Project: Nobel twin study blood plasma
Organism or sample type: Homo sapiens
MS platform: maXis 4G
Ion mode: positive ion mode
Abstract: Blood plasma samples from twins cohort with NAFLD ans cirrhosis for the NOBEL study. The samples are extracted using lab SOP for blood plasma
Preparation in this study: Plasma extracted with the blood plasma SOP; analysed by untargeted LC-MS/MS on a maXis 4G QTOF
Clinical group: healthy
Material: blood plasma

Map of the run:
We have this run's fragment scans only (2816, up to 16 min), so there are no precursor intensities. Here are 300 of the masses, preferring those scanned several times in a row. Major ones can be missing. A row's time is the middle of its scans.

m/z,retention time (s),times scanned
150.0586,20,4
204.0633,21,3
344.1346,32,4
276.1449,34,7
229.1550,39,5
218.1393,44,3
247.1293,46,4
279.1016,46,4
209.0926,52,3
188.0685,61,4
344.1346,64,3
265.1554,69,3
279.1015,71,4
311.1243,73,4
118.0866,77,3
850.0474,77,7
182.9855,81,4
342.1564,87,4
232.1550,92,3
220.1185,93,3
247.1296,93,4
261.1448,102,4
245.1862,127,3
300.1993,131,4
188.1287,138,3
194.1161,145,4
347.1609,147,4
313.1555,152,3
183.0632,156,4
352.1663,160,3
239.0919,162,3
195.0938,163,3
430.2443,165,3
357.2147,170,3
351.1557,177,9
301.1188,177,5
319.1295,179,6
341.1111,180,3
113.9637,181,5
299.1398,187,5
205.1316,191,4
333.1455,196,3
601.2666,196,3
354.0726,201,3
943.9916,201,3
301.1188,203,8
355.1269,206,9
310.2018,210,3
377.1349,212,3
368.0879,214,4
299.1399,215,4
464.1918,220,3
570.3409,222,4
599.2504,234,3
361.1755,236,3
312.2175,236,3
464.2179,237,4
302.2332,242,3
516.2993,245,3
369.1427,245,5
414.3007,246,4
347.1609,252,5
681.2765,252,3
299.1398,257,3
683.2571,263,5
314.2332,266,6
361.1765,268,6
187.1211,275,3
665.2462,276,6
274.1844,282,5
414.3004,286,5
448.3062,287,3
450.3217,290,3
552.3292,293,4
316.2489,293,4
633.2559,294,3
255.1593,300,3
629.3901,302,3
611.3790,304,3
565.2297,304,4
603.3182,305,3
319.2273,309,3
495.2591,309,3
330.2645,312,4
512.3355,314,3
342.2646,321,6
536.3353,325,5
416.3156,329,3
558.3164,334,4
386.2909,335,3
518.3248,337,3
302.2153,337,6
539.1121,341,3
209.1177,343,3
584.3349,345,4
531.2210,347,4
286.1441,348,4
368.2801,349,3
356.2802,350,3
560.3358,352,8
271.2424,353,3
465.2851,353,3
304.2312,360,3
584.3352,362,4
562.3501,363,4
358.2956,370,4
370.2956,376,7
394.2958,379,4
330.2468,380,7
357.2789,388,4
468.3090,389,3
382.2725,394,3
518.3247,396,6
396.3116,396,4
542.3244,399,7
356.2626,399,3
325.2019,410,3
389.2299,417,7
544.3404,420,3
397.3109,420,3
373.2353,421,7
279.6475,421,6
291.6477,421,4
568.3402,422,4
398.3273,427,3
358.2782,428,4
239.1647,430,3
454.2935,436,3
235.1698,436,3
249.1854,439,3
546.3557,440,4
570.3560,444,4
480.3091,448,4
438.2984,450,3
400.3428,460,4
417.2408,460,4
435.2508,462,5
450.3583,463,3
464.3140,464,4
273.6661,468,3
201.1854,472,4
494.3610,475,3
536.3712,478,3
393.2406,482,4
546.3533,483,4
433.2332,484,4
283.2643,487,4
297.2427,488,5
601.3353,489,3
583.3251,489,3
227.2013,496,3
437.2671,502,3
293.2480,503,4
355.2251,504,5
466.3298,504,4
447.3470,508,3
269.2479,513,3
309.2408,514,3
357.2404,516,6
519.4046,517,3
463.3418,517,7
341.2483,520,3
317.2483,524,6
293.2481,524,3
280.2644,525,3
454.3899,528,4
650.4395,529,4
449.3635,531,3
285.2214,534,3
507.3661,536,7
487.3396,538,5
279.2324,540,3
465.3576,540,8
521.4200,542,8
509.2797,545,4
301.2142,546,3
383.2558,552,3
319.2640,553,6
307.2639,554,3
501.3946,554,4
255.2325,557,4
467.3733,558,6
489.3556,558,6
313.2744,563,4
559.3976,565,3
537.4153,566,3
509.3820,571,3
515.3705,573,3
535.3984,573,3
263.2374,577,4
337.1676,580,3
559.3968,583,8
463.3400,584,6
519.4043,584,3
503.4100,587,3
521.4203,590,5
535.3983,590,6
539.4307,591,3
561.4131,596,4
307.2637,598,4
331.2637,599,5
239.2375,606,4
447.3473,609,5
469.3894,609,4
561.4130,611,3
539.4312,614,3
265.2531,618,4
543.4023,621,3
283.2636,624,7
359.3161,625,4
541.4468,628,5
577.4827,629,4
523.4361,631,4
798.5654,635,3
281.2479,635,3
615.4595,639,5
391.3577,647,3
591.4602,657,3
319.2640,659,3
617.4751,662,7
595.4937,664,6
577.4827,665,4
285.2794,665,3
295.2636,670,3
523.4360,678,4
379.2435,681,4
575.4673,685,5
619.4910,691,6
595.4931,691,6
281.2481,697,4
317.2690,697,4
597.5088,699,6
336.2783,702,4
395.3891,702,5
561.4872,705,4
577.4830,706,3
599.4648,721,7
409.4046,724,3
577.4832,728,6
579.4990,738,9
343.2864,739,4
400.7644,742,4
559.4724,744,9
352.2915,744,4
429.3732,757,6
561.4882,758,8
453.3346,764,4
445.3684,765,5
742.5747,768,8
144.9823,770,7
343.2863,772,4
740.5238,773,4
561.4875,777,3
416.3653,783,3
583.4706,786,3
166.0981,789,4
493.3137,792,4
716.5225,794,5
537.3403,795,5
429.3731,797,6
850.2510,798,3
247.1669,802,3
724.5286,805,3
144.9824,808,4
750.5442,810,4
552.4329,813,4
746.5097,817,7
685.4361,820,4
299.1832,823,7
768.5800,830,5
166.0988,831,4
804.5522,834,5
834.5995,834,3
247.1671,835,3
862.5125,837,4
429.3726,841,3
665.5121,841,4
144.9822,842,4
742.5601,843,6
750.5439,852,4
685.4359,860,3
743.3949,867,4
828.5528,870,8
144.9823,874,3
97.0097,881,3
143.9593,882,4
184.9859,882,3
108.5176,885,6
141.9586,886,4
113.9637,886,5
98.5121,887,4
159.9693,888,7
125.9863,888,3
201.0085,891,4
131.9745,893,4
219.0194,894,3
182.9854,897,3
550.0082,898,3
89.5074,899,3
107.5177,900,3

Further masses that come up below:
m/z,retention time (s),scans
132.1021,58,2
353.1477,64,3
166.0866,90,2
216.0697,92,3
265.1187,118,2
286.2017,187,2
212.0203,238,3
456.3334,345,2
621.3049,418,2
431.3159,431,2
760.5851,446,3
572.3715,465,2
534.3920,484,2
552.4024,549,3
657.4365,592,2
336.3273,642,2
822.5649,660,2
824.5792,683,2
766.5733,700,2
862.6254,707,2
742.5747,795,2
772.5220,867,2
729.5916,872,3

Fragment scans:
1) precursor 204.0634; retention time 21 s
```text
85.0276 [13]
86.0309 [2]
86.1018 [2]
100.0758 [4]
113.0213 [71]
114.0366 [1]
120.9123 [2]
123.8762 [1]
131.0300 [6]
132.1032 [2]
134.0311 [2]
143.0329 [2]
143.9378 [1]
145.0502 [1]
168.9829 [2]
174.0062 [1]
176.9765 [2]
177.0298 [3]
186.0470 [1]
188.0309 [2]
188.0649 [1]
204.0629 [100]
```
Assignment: Tentatively Adrenalone, CNCC(=O)c1ccc(O)c(O)c1 (C9H11NO3, [M+Na]+). Estimated probability 0.58.
Candidates for C9H11NO3 [M+Na]+, with the chance of each: Adrenalone, CNCC(=O)c1ccc(O)c(O)c1, p=58%; other, p=42%
Assigned peaks: 204.0629 precursor; 113.0213 C3H6NaO3+ loss of C6H5N; 100.0758 C5H10NO+; 85.0276 C4H5O2+

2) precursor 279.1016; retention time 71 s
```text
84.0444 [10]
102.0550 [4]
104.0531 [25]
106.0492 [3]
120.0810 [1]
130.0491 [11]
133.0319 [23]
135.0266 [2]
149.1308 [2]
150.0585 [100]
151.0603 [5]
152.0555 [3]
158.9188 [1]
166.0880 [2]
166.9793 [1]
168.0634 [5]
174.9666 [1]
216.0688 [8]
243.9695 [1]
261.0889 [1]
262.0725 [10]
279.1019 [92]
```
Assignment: C10H18N2O5S, seen as [M+H]+. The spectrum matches gamma-Glutamylmethionine, CSCCC(N=C(O)CCC(N)C(=O)O)C(=O)O (MSI level 2).
Assigned peaks: 279.1019 precursor; 216.0688 C9H14NO3S+ loss of CH5NO2; 150.0585 C5H12NO2S+; 133.0319 C5H9O2S+ (*C(CCSC)C(=O)O); 130.0491 C5H8NO3+; 104.0531 C4H10NS+; 102.0550 C4H8NO2+ (*CCC(N)C(=O)O); 84.0444 C4H6NO+

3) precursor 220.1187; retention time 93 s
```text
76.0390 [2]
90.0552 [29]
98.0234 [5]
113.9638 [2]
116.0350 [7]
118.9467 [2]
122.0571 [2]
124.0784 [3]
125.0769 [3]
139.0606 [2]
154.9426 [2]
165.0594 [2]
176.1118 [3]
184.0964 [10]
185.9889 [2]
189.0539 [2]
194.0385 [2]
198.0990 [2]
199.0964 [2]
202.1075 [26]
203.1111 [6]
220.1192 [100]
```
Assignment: Likely pantothenic acid, CC(C)(CO)C(O)C(=O)NCCC(=O)O or a close isomer (C9H17NO5, [M+H]+). Estimated probability 0.81.
Candidates for C9H17NO5 [M+H]+, with the chance of each: pantothenic acid, CC(C)(CO)C(O)C(=O)NCCC(=O)O, p=43%; other, p=57%
Assigned peaks: 220.1192 precursor; 202.1075 C9H16NO4+ loss of H2O; 184.0964 C9H14NO3+ loss of 2 H2O; 139.0606 C4H11O5+ loss of C5H7N; 116.0350 C4H6NO3+; 98.0234 C4H4NO2+; 90.0552 C3H8NO2+; 76.0390 C2H6NO2+

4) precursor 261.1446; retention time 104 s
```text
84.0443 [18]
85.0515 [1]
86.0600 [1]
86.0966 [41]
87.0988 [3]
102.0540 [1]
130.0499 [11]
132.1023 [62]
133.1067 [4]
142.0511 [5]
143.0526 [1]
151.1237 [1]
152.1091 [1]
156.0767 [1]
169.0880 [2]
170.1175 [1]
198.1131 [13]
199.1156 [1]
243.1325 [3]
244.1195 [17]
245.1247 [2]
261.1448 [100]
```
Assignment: [M+H]+, C11H20N2O5, CC(C)CC(N=C(O)CCC(N)C(=O)O)C(=O)O, gamma-Glutamylleucine [level 2] A positional isomer or stereoisomer could give the same spectrum.
Assigned peaks: 261.1448 precursor; 198.1131 C10H16NO3+ loss of CH5NO2; 170.1175 C9H16NO2+ loss of C2H5NO3; 132.1023 C6H14NO2+; 130.0499 C5H8NO3+; 102.0540 C4H8NO2+; 86.0966 C5H12N+; 86.0600 C4H8NO+; 84.0443 C4H6NO+

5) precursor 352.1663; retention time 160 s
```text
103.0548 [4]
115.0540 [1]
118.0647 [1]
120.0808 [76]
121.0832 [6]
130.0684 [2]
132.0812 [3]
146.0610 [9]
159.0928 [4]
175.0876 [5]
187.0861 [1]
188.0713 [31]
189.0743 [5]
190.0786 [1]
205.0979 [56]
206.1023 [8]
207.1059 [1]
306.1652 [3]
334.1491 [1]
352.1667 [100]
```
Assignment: C20H21N3O3, seen as [M+H]+. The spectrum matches H-phe-trp-oh, NC(Cc1ccccc1)C(=O)NC(Cc1c[nH]c2ccccc12)C(=O)O (MSI level 2).
Assigned peaks: 352.1667 precursor; 205.0979 C11H13N2O2+ (*NC(Cc1c[nH]c2ccccc12)C(=O)O); 188.0713 C11H10NO2+ (*C(Cc1c[nH]c2ccccc12)C(=O)O); 175.0876 C10H11N2O+; 146.0610 C9H8NO+; 120.0808 C8H10N+ phenylalanine immonium; 103.0548 C8H7+

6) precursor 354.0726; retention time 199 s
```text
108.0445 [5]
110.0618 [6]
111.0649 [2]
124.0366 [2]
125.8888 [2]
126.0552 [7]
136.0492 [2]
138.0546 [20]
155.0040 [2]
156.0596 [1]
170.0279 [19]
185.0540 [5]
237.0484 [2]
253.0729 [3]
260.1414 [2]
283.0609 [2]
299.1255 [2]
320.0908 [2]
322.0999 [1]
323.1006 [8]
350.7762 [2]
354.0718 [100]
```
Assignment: Tentatively 4'-O-Demethyl pantoprazole sulfide, COc1c(CSc2nc3ccc(OC(F)F)cc3[nH]2)[nH]ccc1=O (C15H13F2N3O3S, [M+H]+). Estimated probability 0.60.
Candidates for C15H13F2N3O3S [M+H]+, with the chance of each: 4'-O-Demethyl pantoprazole sulfide, COc1c(CSc2nc3ccc(OC(F)F)cc3[nH]2)[nH]ccc1=O, p=60%; other, p=40%
Assigned peaks: 354.0718 precursor; 322.0999 C15H14F2N3O3+ loss of S; 283.0609 C14H13F2O2S+ loss of CHN3O; 185.0540 C8H10FN2S+; 138.0546 C7H8NO2+; 110.0618 C3H9FNO2+; 108.0445 C6H6NO+

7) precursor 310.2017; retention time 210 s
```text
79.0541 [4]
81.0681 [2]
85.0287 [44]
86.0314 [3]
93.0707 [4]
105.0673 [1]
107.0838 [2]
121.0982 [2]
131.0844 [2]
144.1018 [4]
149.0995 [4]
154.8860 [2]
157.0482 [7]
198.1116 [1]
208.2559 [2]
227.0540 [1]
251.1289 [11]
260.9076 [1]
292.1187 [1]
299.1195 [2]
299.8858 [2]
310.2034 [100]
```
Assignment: Fragments are those of a acylcarnitine. Mass fits CAR 10:3, C17H27NO4, as [M+H]+. Double-bond position and branching are not determined.
Assigned peaks: 310.2034 precursor; 144.1018 C7H14NO2+; 93.0707 C7H9+; 85.0287 C4H5O2+; 79.0541 C6H7+

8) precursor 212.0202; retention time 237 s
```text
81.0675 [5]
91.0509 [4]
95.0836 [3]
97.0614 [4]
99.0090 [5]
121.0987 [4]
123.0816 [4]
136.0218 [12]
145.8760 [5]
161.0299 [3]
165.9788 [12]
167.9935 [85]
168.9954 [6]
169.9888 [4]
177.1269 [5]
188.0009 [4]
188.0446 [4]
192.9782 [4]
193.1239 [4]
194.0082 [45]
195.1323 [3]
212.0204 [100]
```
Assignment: Tentatively 2-(1,3-benzothiazol-2-ylsulfanyl)ethanol, OCCSc1nc2ccccc2s1 (C9H9NOS2, [M+H]+). A better scan would help confirm this. Estimated probability 0.68.
Candidates for C9H9NOS2 [M+H]+, with the chance of each: 2-(1,3-benzothiazol-2-ylsulfanyl)ethanol, OCCSc1nc2ccccc2s1, p=68%; 1-(1,3-benzothiazol-2-ylsulfanyl)ethanol, CC(O)Sc1nc2ccccc2s1, p=3%; 2-(2,1-benzothiazol-3-ylsulfanyl)ethanol, OCCSc1snc2ccccc12, p=3%; other, p=26%
Assigned peaks: 212.0204 precursor; 167.9935 C7H6NS2+ loss of C2H4O; 165.9788 C7H4NS2+ loss of C2H6O; 136.0218 C7H6NS+ loss of C2H4OS

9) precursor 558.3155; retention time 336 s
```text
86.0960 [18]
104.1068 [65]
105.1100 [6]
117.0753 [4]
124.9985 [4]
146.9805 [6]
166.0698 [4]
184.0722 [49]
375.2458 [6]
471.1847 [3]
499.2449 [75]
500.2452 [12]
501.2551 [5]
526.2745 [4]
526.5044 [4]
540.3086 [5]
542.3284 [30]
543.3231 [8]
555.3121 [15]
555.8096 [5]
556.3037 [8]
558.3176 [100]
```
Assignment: Likely the lipid PC 18:1 (C26H50NO8P, [M+Na]+). Estimated probability 0.81.
Assigned peaks: 558.3176 precursor; 499.2449 C23H41NaO8P+ loss of C3H9N; 104.1068 C5H14NO+; 86.0960 C5H12N+

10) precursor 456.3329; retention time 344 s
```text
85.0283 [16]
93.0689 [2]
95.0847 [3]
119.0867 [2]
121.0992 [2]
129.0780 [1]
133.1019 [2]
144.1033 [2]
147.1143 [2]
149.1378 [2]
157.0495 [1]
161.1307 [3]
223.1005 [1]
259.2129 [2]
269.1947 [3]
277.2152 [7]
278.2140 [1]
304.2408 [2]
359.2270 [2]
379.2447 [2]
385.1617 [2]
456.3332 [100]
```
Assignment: Fragments are those of a acylcarnitine. Mass fits CAR 18:2;O2, C25H45NO6, as [M+H]+. Only the carbons, unsaturation and extra oxygens of the chain are known.
Assigned peaks: 456.3332 precursor; 277.2152 C18H29O2+; 157.0495 C7H9O4+; 133.1019 C10H13+; 95.0847 C7H11+; 93.0689 C7H9+; 85.0283 C4H5O2+

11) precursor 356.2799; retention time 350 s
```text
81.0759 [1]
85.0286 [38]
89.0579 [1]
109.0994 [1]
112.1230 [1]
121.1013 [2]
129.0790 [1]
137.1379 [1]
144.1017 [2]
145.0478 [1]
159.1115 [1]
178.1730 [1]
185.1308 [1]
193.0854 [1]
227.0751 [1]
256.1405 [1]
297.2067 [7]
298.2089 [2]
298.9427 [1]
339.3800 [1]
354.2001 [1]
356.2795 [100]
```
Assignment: [M+H]+ of CAR 13:1, C20H37NO4 (rule-based lipid annotation). The chain is known only by its carbons and double bonds.
Assigned peaks: 356.2795 precursor; 297.2067 C17H29O4+ loss of C3H9N; 121.1013 C9H13+; 85.0286 C4H5O2+

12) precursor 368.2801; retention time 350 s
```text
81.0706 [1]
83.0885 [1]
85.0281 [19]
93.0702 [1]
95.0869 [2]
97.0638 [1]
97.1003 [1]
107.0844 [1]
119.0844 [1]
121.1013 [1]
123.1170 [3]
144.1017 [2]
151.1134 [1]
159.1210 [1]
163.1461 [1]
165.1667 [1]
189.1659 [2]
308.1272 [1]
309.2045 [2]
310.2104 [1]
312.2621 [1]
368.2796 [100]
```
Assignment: [M+H]+ of CAR 14:2, C21H37NO4 (rule-based lipid annotation).
Assigned peaks: 368.2796 precursor; 144.1017 C7H14NO2+; 123.1170 C9H15+; 121.1013 C9H13+; 97.0638 C6H9O+; 85.0281 C4H5O2+; 81.0706 C6H9+

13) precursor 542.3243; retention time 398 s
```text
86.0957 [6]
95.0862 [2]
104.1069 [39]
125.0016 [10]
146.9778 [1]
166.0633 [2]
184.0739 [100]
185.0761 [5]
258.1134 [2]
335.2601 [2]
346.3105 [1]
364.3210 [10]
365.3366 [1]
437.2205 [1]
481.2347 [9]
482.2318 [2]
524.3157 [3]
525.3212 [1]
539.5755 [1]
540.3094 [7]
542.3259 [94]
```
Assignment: Level 3: LPC 20:5 | C28H48NO7P | [M+H]+.
Assigned peaks: 542.3259 precursor; 364.3210 C23H42NO2+; 184.0739 C5H15NO4P+; 104.1069 C5H14NO+; 86.0957 C5H12N+

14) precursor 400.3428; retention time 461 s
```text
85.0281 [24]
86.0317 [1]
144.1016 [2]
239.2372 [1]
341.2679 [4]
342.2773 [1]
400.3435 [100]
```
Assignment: Fragments are those of a acylcarnitine. Mass fits CAR 16:0, C23H45NO4, as [M+H]+. Branching and the place of the chain on the backbone are not determined.
Assigned peaks: 400.3435 precursor; 341.2679 C20H37O4+ loss of C3H9N; 239.2372 C16H31O+; 144.1016 C7H14NO2+; 85.0281 C4H5O2+

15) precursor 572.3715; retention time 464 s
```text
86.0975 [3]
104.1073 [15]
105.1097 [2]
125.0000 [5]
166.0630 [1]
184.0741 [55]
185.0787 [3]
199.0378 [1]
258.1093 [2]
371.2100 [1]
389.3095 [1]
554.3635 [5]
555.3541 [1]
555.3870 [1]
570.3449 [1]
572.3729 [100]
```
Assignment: Lipid: LPC 22:4 (C30H54NO7P, [M+H]+).
Assigned peaks: 572.3729 precursor; 184.0741 C5H15NO4P+; 125.0000 C2H6O4P+; 104.1073 C5H14NO+

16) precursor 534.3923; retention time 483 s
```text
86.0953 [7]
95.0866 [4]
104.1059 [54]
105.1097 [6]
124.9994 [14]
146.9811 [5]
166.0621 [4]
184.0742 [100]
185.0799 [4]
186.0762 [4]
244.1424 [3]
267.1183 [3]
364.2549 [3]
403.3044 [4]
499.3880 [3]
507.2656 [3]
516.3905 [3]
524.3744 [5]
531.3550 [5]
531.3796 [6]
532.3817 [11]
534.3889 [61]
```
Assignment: Tentatively the lipid LPC O-20:2 (C28H56NO6P, [M+H]+). A better scan would help confirm this. Estimated probability 0.69.
Assigned peaks: 534.3889 precursor; 184.0742 C5H15NO4P+; 166.0621 C5H13NO3P+; 124.9994 C2H6O4P+

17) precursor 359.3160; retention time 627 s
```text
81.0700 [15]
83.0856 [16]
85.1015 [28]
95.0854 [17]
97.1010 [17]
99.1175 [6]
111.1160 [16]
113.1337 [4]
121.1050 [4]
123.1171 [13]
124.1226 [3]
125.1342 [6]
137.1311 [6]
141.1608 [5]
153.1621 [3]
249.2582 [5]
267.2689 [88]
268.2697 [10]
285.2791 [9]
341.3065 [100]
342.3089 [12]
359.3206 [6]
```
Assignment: [M+H]+ of C21H42O4. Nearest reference: MG 18:0; the fit is partial. Branching and the place of the chain on the backbone are not determined.
Assigned peaks: 341.3065 C21H41O3+ loss of H2O; 285.2791 C18H37O2+ loss of C3H6O2; 267.2689 C18H35O+ loss of C3H8O3; 249.2582 C18H33+; 123.1171 C9H15+; 111.1160 C8H15+; 99.1175 C7H15+; 97.1010 C7H13+; 95.0854 C7H11+; 85.1015 C6H13+; 83.0856 C6H11+; 81.0700 C6H9+

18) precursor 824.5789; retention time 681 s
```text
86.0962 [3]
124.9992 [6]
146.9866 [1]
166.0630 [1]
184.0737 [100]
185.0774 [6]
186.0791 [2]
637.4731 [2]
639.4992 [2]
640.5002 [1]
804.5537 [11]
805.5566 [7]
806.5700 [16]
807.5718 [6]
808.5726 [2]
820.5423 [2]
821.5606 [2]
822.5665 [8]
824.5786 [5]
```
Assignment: Likely the lipid PC 38:5;O (C46H82NO9P, [M+H]+). Estimated probability 0.88.
Assigned peaks: 824.5786 precursor; 806.5700 C46H81NO8P+ loss of H2O; 184.0737 C5H15NO4P+; 124.9992 C2H6O4P+

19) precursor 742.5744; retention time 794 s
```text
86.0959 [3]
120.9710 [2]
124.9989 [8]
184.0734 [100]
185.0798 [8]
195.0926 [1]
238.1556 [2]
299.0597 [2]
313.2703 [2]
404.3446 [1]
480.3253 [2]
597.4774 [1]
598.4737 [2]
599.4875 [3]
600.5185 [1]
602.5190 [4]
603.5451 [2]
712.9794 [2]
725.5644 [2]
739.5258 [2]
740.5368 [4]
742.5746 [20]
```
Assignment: [M+H]+ of PC O-34:3, C42H80NO7P (rule-based lipid annotation). Only the total of carbons and double bonds is known.
Assigned peaks: 742.5746 precursor; 184.0734 C5H15NO4P+; 124.9989 C2H6O4P+

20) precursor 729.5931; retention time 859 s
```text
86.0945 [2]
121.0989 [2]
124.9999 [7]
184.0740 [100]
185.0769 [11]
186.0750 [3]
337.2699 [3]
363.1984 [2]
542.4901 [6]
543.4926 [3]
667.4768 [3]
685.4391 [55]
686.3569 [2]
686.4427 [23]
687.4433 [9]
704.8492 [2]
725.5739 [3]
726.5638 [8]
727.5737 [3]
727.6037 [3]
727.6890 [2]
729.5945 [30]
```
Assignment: [M+H]+ of SM 36:2;O2, C41H81N2O6P (rule-based lipid annotation).
Assigned peaks: 729.5945 precursor; 184.0740 C5H15NO4P+; 124.9999 C2H6O4P+

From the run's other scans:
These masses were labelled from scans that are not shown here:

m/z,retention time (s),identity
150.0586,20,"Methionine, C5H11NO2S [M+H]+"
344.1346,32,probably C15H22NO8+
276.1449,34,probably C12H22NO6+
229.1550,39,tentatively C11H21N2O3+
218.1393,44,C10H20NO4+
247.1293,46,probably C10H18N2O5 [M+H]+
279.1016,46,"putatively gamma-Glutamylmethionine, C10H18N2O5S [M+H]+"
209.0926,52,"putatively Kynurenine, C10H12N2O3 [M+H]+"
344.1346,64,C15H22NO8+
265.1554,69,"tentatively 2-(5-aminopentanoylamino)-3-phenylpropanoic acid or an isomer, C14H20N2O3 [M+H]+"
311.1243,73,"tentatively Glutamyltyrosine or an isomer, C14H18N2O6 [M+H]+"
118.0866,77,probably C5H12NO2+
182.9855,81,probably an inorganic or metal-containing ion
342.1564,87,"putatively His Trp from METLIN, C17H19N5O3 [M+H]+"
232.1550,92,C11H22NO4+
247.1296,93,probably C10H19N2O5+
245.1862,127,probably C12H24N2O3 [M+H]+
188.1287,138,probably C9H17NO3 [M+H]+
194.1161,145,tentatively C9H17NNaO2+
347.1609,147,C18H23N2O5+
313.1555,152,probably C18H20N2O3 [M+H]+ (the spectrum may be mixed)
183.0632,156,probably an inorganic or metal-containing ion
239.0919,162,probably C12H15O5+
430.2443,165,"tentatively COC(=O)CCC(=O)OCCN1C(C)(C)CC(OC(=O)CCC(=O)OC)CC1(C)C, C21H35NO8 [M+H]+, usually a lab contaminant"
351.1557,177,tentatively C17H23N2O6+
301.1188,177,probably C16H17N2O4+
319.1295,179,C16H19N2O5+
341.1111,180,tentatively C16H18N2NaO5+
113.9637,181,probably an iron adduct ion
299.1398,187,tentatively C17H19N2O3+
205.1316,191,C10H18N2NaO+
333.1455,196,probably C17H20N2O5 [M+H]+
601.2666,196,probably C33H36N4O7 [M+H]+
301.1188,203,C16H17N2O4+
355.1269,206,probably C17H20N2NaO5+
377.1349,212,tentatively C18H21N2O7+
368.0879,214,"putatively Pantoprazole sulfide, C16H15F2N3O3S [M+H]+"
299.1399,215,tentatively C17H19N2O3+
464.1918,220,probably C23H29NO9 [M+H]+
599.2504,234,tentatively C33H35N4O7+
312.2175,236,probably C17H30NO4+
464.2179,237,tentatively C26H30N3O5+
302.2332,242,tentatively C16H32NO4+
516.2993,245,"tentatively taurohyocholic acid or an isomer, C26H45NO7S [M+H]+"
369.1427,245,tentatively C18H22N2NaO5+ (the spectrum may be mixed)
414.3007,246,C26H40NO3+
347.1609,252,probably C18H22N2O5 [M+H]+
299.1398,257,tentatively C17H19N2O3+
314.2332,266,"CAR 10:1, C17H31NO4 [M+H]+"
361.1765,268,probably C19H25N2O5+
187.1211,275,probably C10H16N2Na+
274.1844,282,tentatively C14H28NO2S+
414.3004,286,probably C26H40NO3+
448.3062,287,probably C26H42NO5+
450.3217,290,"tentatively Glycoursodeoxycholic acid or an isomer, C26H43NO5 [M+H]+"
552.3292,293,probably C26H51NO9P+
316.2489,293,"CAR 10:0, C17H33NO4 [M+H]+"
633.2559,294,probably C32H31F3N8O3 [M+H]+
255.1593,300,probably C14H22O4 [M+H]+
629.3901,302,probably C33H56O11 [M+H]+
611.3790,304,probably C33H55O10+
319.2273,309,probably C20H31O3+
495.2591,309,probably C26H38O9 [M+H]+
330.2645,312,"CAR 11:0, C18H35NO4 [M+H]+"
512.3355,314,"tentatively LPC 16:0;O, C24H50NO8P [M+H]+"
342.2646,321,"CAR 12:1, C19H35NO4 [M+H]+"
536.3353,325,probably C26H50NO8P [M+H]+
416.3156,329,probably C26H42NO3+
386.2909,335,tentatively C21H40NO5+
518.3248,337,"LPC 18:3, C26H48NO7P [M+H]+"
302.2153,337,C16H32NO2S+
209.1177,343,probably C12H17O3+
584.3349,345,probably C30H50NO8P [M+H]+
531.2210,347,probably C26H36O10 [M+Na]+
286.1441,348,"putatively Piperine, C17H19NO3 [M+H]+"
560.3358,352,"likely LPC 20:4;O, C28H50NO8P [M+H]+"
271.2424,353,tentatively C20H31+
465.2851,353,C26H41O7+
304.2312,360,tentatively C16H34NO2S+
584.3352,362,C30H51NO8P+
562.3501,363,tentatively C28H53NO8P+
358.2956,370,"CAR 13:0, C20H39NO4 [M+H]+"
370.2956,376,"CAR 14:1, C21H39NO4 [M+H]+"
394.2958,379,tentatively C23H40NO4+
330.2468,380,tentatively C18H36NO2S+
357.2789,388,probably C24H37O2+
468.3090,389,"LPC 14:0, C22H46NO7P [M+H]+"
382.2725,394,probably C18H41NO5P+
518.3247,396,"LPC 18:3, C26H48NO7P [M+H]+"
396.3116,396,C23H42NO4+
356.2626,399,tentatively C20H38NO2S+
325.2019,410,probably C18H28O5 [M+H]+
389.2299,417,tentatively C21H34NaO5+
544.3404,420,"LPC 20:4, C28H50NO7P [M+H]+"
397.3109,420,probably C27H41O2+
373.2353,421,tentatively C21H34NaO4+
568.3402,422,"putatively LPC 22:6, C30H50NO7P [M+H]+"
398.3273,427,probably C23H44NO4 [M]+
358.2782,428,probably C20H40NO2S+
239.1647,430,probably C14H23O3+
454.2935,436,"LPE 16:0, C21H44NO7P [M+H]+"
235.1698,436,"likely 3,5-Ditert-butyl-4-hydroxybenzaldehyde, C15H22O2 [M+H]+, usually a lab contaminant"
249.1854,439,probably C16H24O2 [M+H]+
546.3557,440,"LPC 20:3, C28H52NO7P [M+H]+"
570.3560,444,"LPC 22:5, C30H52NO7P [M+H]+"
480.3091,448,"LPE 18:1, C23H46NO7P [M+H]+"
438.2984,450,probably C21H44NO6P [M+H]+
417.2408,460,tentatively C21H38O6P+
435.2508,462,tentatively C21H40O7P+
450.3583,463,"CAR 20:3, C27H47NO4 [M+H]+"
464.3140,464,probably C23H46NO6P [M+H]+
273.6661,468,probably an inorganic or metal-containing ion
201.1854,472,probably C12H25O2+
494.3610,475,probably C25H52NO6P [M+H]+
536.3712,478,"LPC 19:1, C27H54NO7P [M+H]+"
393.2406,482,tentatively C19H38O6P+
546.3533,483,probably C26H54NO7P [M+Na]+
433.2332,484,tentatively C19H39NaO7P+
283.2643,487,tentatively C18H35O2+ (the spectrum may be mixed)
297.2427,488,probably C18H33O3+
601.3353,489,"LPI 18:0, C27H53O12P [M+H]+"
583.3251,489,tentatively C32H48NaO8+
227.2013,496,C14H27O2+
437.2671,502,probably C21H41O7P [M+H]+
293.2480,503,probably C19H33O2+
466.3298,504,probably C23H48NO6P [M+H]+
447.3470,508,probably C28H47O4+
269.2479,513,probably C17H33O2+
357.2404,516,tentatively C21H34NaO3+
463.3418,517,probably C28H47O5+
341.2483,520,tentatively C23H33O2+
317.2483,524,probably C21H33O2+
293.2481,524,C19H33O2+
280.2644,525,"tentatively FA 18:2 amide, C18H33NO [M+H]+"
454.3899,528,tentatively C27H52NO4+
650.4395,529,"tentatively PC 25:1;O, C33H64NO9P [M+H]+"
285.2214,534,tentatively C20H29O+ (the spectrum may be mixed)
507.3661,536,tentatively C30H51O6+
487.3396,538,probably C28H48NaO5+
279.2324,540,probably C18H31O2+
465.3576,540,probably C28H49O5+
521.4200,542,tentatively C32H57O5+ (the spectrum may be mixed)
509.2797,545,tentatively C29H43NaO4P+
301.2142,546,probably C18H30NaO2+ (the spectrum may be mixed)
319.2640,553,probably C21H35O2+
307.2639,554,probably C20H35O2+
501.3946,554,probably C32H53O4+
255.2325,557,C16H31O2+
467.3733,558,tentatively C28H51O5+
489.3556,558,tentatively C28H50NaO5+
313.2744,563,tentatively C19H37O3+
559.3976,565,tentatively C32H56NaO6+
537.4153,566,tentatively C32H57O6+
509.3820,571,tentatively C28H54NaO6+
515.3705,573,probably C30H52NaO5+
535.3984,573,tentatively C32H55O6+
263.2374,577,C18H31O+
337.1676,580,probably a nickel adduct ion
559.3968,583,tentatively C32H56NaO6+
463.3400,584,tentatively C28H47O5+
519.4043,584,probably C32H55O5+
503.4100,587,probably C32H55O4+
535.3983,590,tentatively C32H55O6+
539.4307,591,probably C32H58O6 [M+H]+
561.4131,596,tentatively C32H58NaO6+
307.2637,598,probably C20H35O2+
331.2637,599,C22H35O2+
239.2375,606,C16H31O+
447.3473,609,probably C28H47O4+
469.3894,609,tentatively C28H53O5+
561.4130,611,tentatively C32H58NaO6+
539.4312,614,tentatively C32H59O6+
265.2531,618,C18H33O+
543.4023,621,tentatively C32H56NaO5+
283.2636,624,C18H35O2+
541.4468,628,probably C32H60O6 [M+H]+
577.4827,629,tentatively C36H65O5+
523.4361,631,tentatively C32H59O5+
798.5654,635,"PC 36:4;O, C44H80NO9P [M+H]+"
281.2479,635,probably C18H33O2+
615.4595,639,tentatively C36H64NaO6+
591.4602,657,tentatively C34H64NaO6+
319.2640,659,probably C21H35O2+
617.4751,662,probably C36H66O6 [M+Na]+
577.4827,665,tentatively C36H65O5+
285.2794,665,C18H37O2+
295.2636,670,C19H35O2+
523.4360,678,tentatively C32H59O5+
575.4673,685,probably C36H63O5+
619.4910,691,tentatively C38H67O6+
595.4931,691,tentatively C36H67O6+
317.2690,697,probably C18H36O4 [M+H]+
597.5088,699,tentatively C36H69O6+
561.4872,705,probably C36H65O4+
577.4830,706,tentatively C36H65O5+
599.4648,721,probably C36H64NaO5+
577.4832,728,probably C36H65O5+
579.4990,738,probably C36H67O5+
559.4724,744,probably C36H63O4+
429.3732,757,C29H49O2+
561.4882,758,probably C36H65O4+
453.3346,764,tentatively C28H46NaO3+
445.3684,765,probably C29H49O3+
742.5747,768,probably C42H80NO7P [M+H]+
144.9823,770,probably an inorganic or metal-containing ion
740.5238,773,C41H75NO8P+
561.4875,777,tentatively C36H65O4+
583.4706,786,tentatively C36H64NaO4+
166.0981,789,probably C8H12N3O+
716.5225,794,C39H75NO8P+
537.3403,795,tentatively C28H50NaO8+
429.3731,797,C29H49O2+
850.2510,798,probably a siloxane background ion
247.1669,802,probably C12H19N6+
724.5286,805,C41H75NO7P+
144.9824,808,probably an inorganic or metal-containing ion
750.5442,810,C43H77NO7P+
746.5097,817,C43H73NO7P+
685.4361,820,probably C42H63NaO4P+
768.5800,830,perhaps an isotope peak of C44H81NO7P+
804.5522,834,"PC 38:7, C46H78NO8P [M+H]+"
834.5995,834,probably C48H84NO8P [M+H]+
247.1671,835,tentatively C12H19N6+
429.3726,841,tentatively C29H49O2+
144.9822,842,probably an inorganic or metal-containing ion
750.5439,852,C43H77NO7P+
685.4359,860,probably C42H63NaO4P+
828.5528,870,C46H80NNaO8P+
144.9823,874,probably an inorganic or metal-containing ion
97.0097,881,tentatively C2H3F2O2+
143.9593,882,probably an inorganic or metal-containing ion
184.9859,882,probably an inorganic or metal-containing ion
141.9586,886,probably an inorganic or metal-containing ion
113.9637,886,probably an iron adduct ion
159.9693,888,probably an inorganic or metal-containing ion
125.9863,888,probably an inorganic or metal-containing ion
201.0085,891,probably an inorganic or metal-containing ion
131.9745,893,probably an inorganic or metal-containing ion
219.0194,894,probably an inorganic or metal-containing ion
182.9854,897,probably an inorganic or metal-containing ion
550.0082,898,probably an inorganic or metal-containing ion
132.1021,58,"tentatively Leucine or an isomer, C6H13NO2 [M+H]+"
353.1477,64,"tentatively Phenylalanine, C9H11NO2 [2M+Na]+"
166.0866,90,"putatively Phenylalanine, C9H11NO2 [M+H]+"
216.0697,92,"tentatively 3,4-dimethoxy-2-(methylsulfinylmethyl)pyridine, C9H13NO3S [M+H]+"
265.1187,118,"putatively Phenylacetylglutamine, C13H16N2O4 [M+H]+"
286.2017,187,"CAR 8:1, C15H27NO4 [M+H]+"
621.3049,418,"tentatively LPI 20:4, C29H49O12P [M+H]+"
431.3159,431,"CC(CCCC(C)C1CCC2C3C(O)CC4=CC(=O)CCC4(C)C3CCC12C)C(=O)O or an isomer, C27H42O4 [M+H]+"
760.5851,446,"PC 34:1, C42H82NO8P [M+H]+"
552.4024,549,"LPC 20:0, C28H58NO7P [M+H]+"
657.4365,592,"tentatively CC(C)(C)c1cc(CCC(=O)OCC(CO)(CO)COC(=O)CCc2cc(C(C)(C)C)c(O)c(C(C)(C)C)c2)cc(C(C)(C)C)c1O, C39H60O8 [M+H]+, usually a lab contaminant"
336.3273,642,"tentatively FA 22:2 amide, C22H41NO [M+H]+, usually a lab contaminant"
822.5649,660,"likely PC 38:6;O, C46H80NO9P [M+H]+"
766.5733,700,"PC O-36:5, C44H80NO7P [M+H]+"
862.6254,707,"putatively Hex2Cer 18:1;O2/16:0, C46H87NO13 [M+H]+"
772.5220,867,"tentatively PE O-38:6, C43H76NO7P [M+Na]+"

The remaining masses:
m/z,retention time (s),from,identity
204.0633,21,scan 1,"tentatively Adrenalone, C9H11NO3 [M+Na]+"
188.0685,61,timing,probably [M+Na]+ of the molecule that gives 353.1477 (tentatively Phenylalanine)
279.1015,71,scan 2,"putatively gamma-Glutamylmethionine, C10H18N2O5S [M+H]+"
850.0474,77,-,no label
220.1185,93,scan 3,"likely pantothenic acid or an isomer, C9H17NO5 [M+H]+"
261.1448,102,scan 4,"putatively gamma-Glutamylleucine or an isomer, C11H20N2O5 [M+H]+"
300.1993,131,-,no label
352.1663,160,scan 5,"putatively H-phe-trp-oh, C20H21N3O3 [M+H]+"
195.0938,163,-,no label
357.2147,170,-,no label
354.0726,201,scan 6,"tentatively 4'-O-Demethyl pantoprazole sulfide, C15H13F2N3O3S [M+H]+"
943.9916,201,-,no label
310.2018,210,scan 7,"CAR 10:3, C17H27NO4 [M+H]+"
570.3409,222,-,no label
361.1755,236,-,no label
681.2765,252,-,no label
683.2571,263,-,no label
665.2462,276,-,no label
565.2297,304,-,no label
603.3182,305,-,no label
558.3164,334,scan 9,"likely PC 18:1, C26H50NO8P [M+Na]+"
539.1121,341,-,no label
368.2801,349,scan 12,"CAR 14:2, C21H37NO4 [M+H]+"
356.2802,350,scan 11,"CAR 13:1, C20H37NO4 [M+H]+"
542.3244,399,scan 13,"LPC 20:5, C28H48NO7P [M+H]+"
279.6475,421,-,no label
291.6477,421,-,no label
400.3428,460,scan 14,"CAR 16:0, C23H45NO4 [M+H]+"
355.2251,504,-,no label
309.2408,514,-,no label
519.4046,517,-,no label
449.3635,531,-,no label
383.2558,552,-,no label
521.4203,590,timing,probably [M+H-H2O]+ of the molecule that gives 539.4307 (C32H58O6)
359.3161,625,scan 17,"tentatively MG 18:0 or an isomer, C21H42O4 [M+H]+"
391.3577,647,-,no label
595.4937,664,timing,probably [M+H]+ of the molecule that gives 617.4751 (C36H66O6)
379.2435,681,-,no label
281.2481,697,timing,probably [M+H-2H2O]+ of the molecule that gives 317.2690 (C18H36O4)
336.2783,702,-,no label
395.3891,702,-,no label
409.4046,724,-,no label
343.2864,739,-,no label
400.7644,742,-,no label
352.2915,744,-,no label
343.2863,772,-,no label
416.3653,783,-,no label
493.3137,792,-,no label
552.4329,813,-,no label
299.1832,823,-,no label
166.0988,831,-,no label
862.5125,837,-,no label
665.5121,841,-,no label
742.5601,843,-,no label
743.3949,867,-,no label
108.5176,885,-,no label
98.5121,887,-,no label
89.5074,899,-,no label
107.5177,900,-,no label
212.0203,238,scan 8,"tentatively 2-(1,3-benzothiazol-2-ylsulfanyl)ethanol, C9H9NOS2 [M+H]+, usually a lab contaminant"
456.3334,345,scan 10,"CAR 18:2;O2, C25H45NO6 [M+H]+"
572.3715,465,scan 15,"LPC 22:4, C30H54NO7P [M+H]+"
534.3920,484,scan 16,"tentatively LPC O-20:2, C28H56NO6P [M+H]+"
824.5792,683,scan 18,"likely PC 38:5;O, C46H82NO9P [M+H]+"
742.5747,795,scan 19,"PC O-34:3, C42H80NO7P [M+H]+"
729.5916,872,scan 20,"SM 36:2;O2, C41H81N2O6P [M+H]+"

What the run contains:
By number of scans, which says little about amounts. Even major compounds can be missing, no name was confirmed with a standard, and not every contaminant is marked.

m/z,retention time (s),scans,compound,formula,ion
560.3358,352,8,likely LPC 20:4;O,C28H50NO8P,[M+H]+
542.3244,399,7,LPC 20:5,C28H48NO7P,[M+H]+
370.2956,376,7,CAR 14:1,C21H39NO4,[M+H]+
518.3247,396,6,LPC 18:3,C26H48NO7P,[M+H]+
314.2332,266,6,CAR 10:1,C17H31NO4,[M+H]+
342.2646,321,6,CAR 12:1,C19H35NO4,[M+H]+
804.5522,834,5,PC 38:7,C46H78NO8P,[M+H]+
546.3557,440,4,LPC 20:3,C28H52NO7P,[M+H]+
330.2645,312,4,CAR 11:0,C18H35NO4,[M+H]+
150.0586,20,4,Methionine,C5H11NO2S,[M+H]+
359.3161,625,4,tentatively MG 18:0 or an isomer,C21H42O4,[M+H]+
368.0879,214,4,putatively Pantoprazole sulfide,C16H15F2N3O3S,[M+H]+
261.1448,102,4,putatively gamma-Glutamylleucine or an isomer,C11H20N2O5,[M+H]+
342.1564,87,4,putatively His Trp from METLIN,C17H19N5O3,[M+H]+
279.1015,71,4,putatively gamma-Glutamylmethionine,C10H18N2O5S,[M+H]+
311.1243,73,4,tentatively Glutamyltyrosine or an isomer,C14H18N2O6,[M+H]+
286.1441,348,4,putatively Piperine,C17H19NO3,[M+H]+
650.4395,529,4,tentatively PC 25:1;O,C33H64NO9P,[M+H]+
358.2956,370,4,CAR 13:0,C20H39NO4,[M+H]+
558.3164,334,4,likely PC 18:1,C26H50NO8P,[M+Na]+
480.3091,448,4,LPE 18:1,C23H46NO7P,[M+H]+
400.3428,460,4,CAR 16:0,C23H45NO4,[M+H]+
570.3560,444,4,LPC 22:5,C30H52NO7P,[M+H]+
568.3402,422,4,putatively LPC 22:6,C30H50NO7P,[M+H]+
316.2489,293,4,CAR 10:0,C17H33NO4,[M+H]+
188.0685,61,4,tentatively Phenylalanine,C9H11NO2,probably [M+Na]+
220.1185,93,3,likely pantothenic acid or an isomer,C9H17NO5,[M+H]+
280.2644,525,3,tentatively FA 18:2 amide,C18H33NO,[M+H]+
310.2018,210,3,CAR 10:3,C17H27NO4,[M+H]+
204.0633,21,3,tentatively Adrenalone,C9H11NO3,[M+Na]+
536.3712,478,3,LPC 19:1,C27H54NO7P,[M+H]+
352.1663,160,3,putatively H-phe-trp-oh,C20H21N3O3,[M+H]+
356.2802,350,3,CAR 13:1,C20H37NO4,[M+H]+
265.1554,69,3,tentatively 2-(5-aminopentanoylamino)-3-phenylpropanoic acid or an isomer,C14H20N2O3,[M+H]+
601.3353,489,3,LPI 18:0,C27H53O12P,[M+H]+
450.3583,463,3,CAR 20:3,C27H47NO4,[M+H]+
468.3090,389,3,LPC 14:0,C22H46NO7P,[M+H]+
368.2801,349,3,CAR 14:2,C21H37NO4,[M+H]+
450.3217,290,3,tentatively Glycoursodeoxycholic acid or an isomer,C26H43NO5,[M+H]+
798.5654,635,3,PC 36:4;O,C44H80NO9P,[M+H]+
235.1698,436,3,"likely 3,5-Ditert-butyl-4-hydroxybenzaldehyde, usually a lab contaminant",C15H22O2,[M+H]+
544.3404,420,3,LPC 20:4,C28H50NO7P,[M+H]+
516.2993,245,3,tentatively taurohyocholic acid or an isomer,C26H45NO7S,[M+H]+
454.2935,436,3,LPE 16:0,C21H44NO7P,[M+H]+
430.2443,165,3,"tentatively COC(=O)CCC(=O)OCCN1C(C)(C)CC(OC(=O)CCC(=O)OC)CC1(C)C, usually a lab contaminant",C21H35NO8,[M+H]+
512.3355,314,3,tentatively LPC 16:0;O,C24H50NO8P,[M+H]+
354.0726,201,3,tentatively 4'-O-Demethyl pantoprazole sulfide,C15H13F2N3O3S,[M+H]+
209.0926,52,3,putatively Kynurenine,C10H12N2O3,[M+H]+
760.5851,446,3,PC 34:1,C42H82NO8P,[M+H]+
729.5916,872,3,SM 36:2;O2,C41H81N2O6P,[M+H]+
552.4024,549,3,LPC 20:0,C28H58NO7P,[M+H]+
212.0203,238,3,"tentatively 2-(1,3-benzothiazol-2-ylsulfanyl)ethanol, usually a lab contaminant",C9H9NOS2,[M+H]+
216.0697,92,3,"tentatively 3,4-dimethoxy-2-(methylsulfinylmethyl)pyridine",C9H13NO3S,[M+H]+
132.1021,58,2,tentatively Leucine or an isomer,C6H13NO2,[M+H]+
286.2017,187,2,CAR 8:1,C15H27NO4,[M+H]+
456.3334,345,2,CAR 18:2;O2,C25H45NO6,[M+H]+
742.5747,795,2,PC O-34:3,C42H80NO7P,[M+H]+
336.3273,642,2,"tentatively FA 22:2 amide, usually a lab contaminant",C22H41NO,[M+H]+
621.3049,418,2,tentatively LPI 20:4,C29H49O12P,[M+H]+
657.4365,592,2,"tentatively CC(C)(C)c1cc(CCC(=O)OCC(CO)(CO)COC(=O)CCc2cc(C(C)(C)C)c(O)c(C(C)(C)C)c2)cc(C(C)(C)C)c1O, usually a lab contaminant",C39H60O8,[M+H]+
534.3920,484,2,tentatively LPC O-20:2,C28H56NO6P,[M+H]+
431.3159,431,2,CC(CCCC(C)C1CCC2C3C(O)CC4=CC(=O)CCC4(C)C3CCC12C)C(=O)O or an isomer,C27H42O4,[M+H]+
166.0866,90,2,putatively Phenylalanine,C9H11NO2,[M+H]+
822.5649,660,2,likely PC 38:6;O,C46H80NO9P,[M+H]+
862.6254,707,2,putatively Hex2Cer 18:1;O2/16:0,C46H87NO13,[M+H]+
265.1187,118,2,putatively Phenylacetylglutamine,C13H16N2O4,[M+H]+
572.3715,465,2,LPC 22:4,C30H54NO7P,[M+H]+
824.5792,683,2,likely PC 38:5;O,C46H82NO9P,[M+H]+
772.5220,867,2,tentatively PE O-38:6,C43H76NO7P,[M+Na]+
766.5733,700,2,PC O-36:5,C44H80NO7P,[M+H]+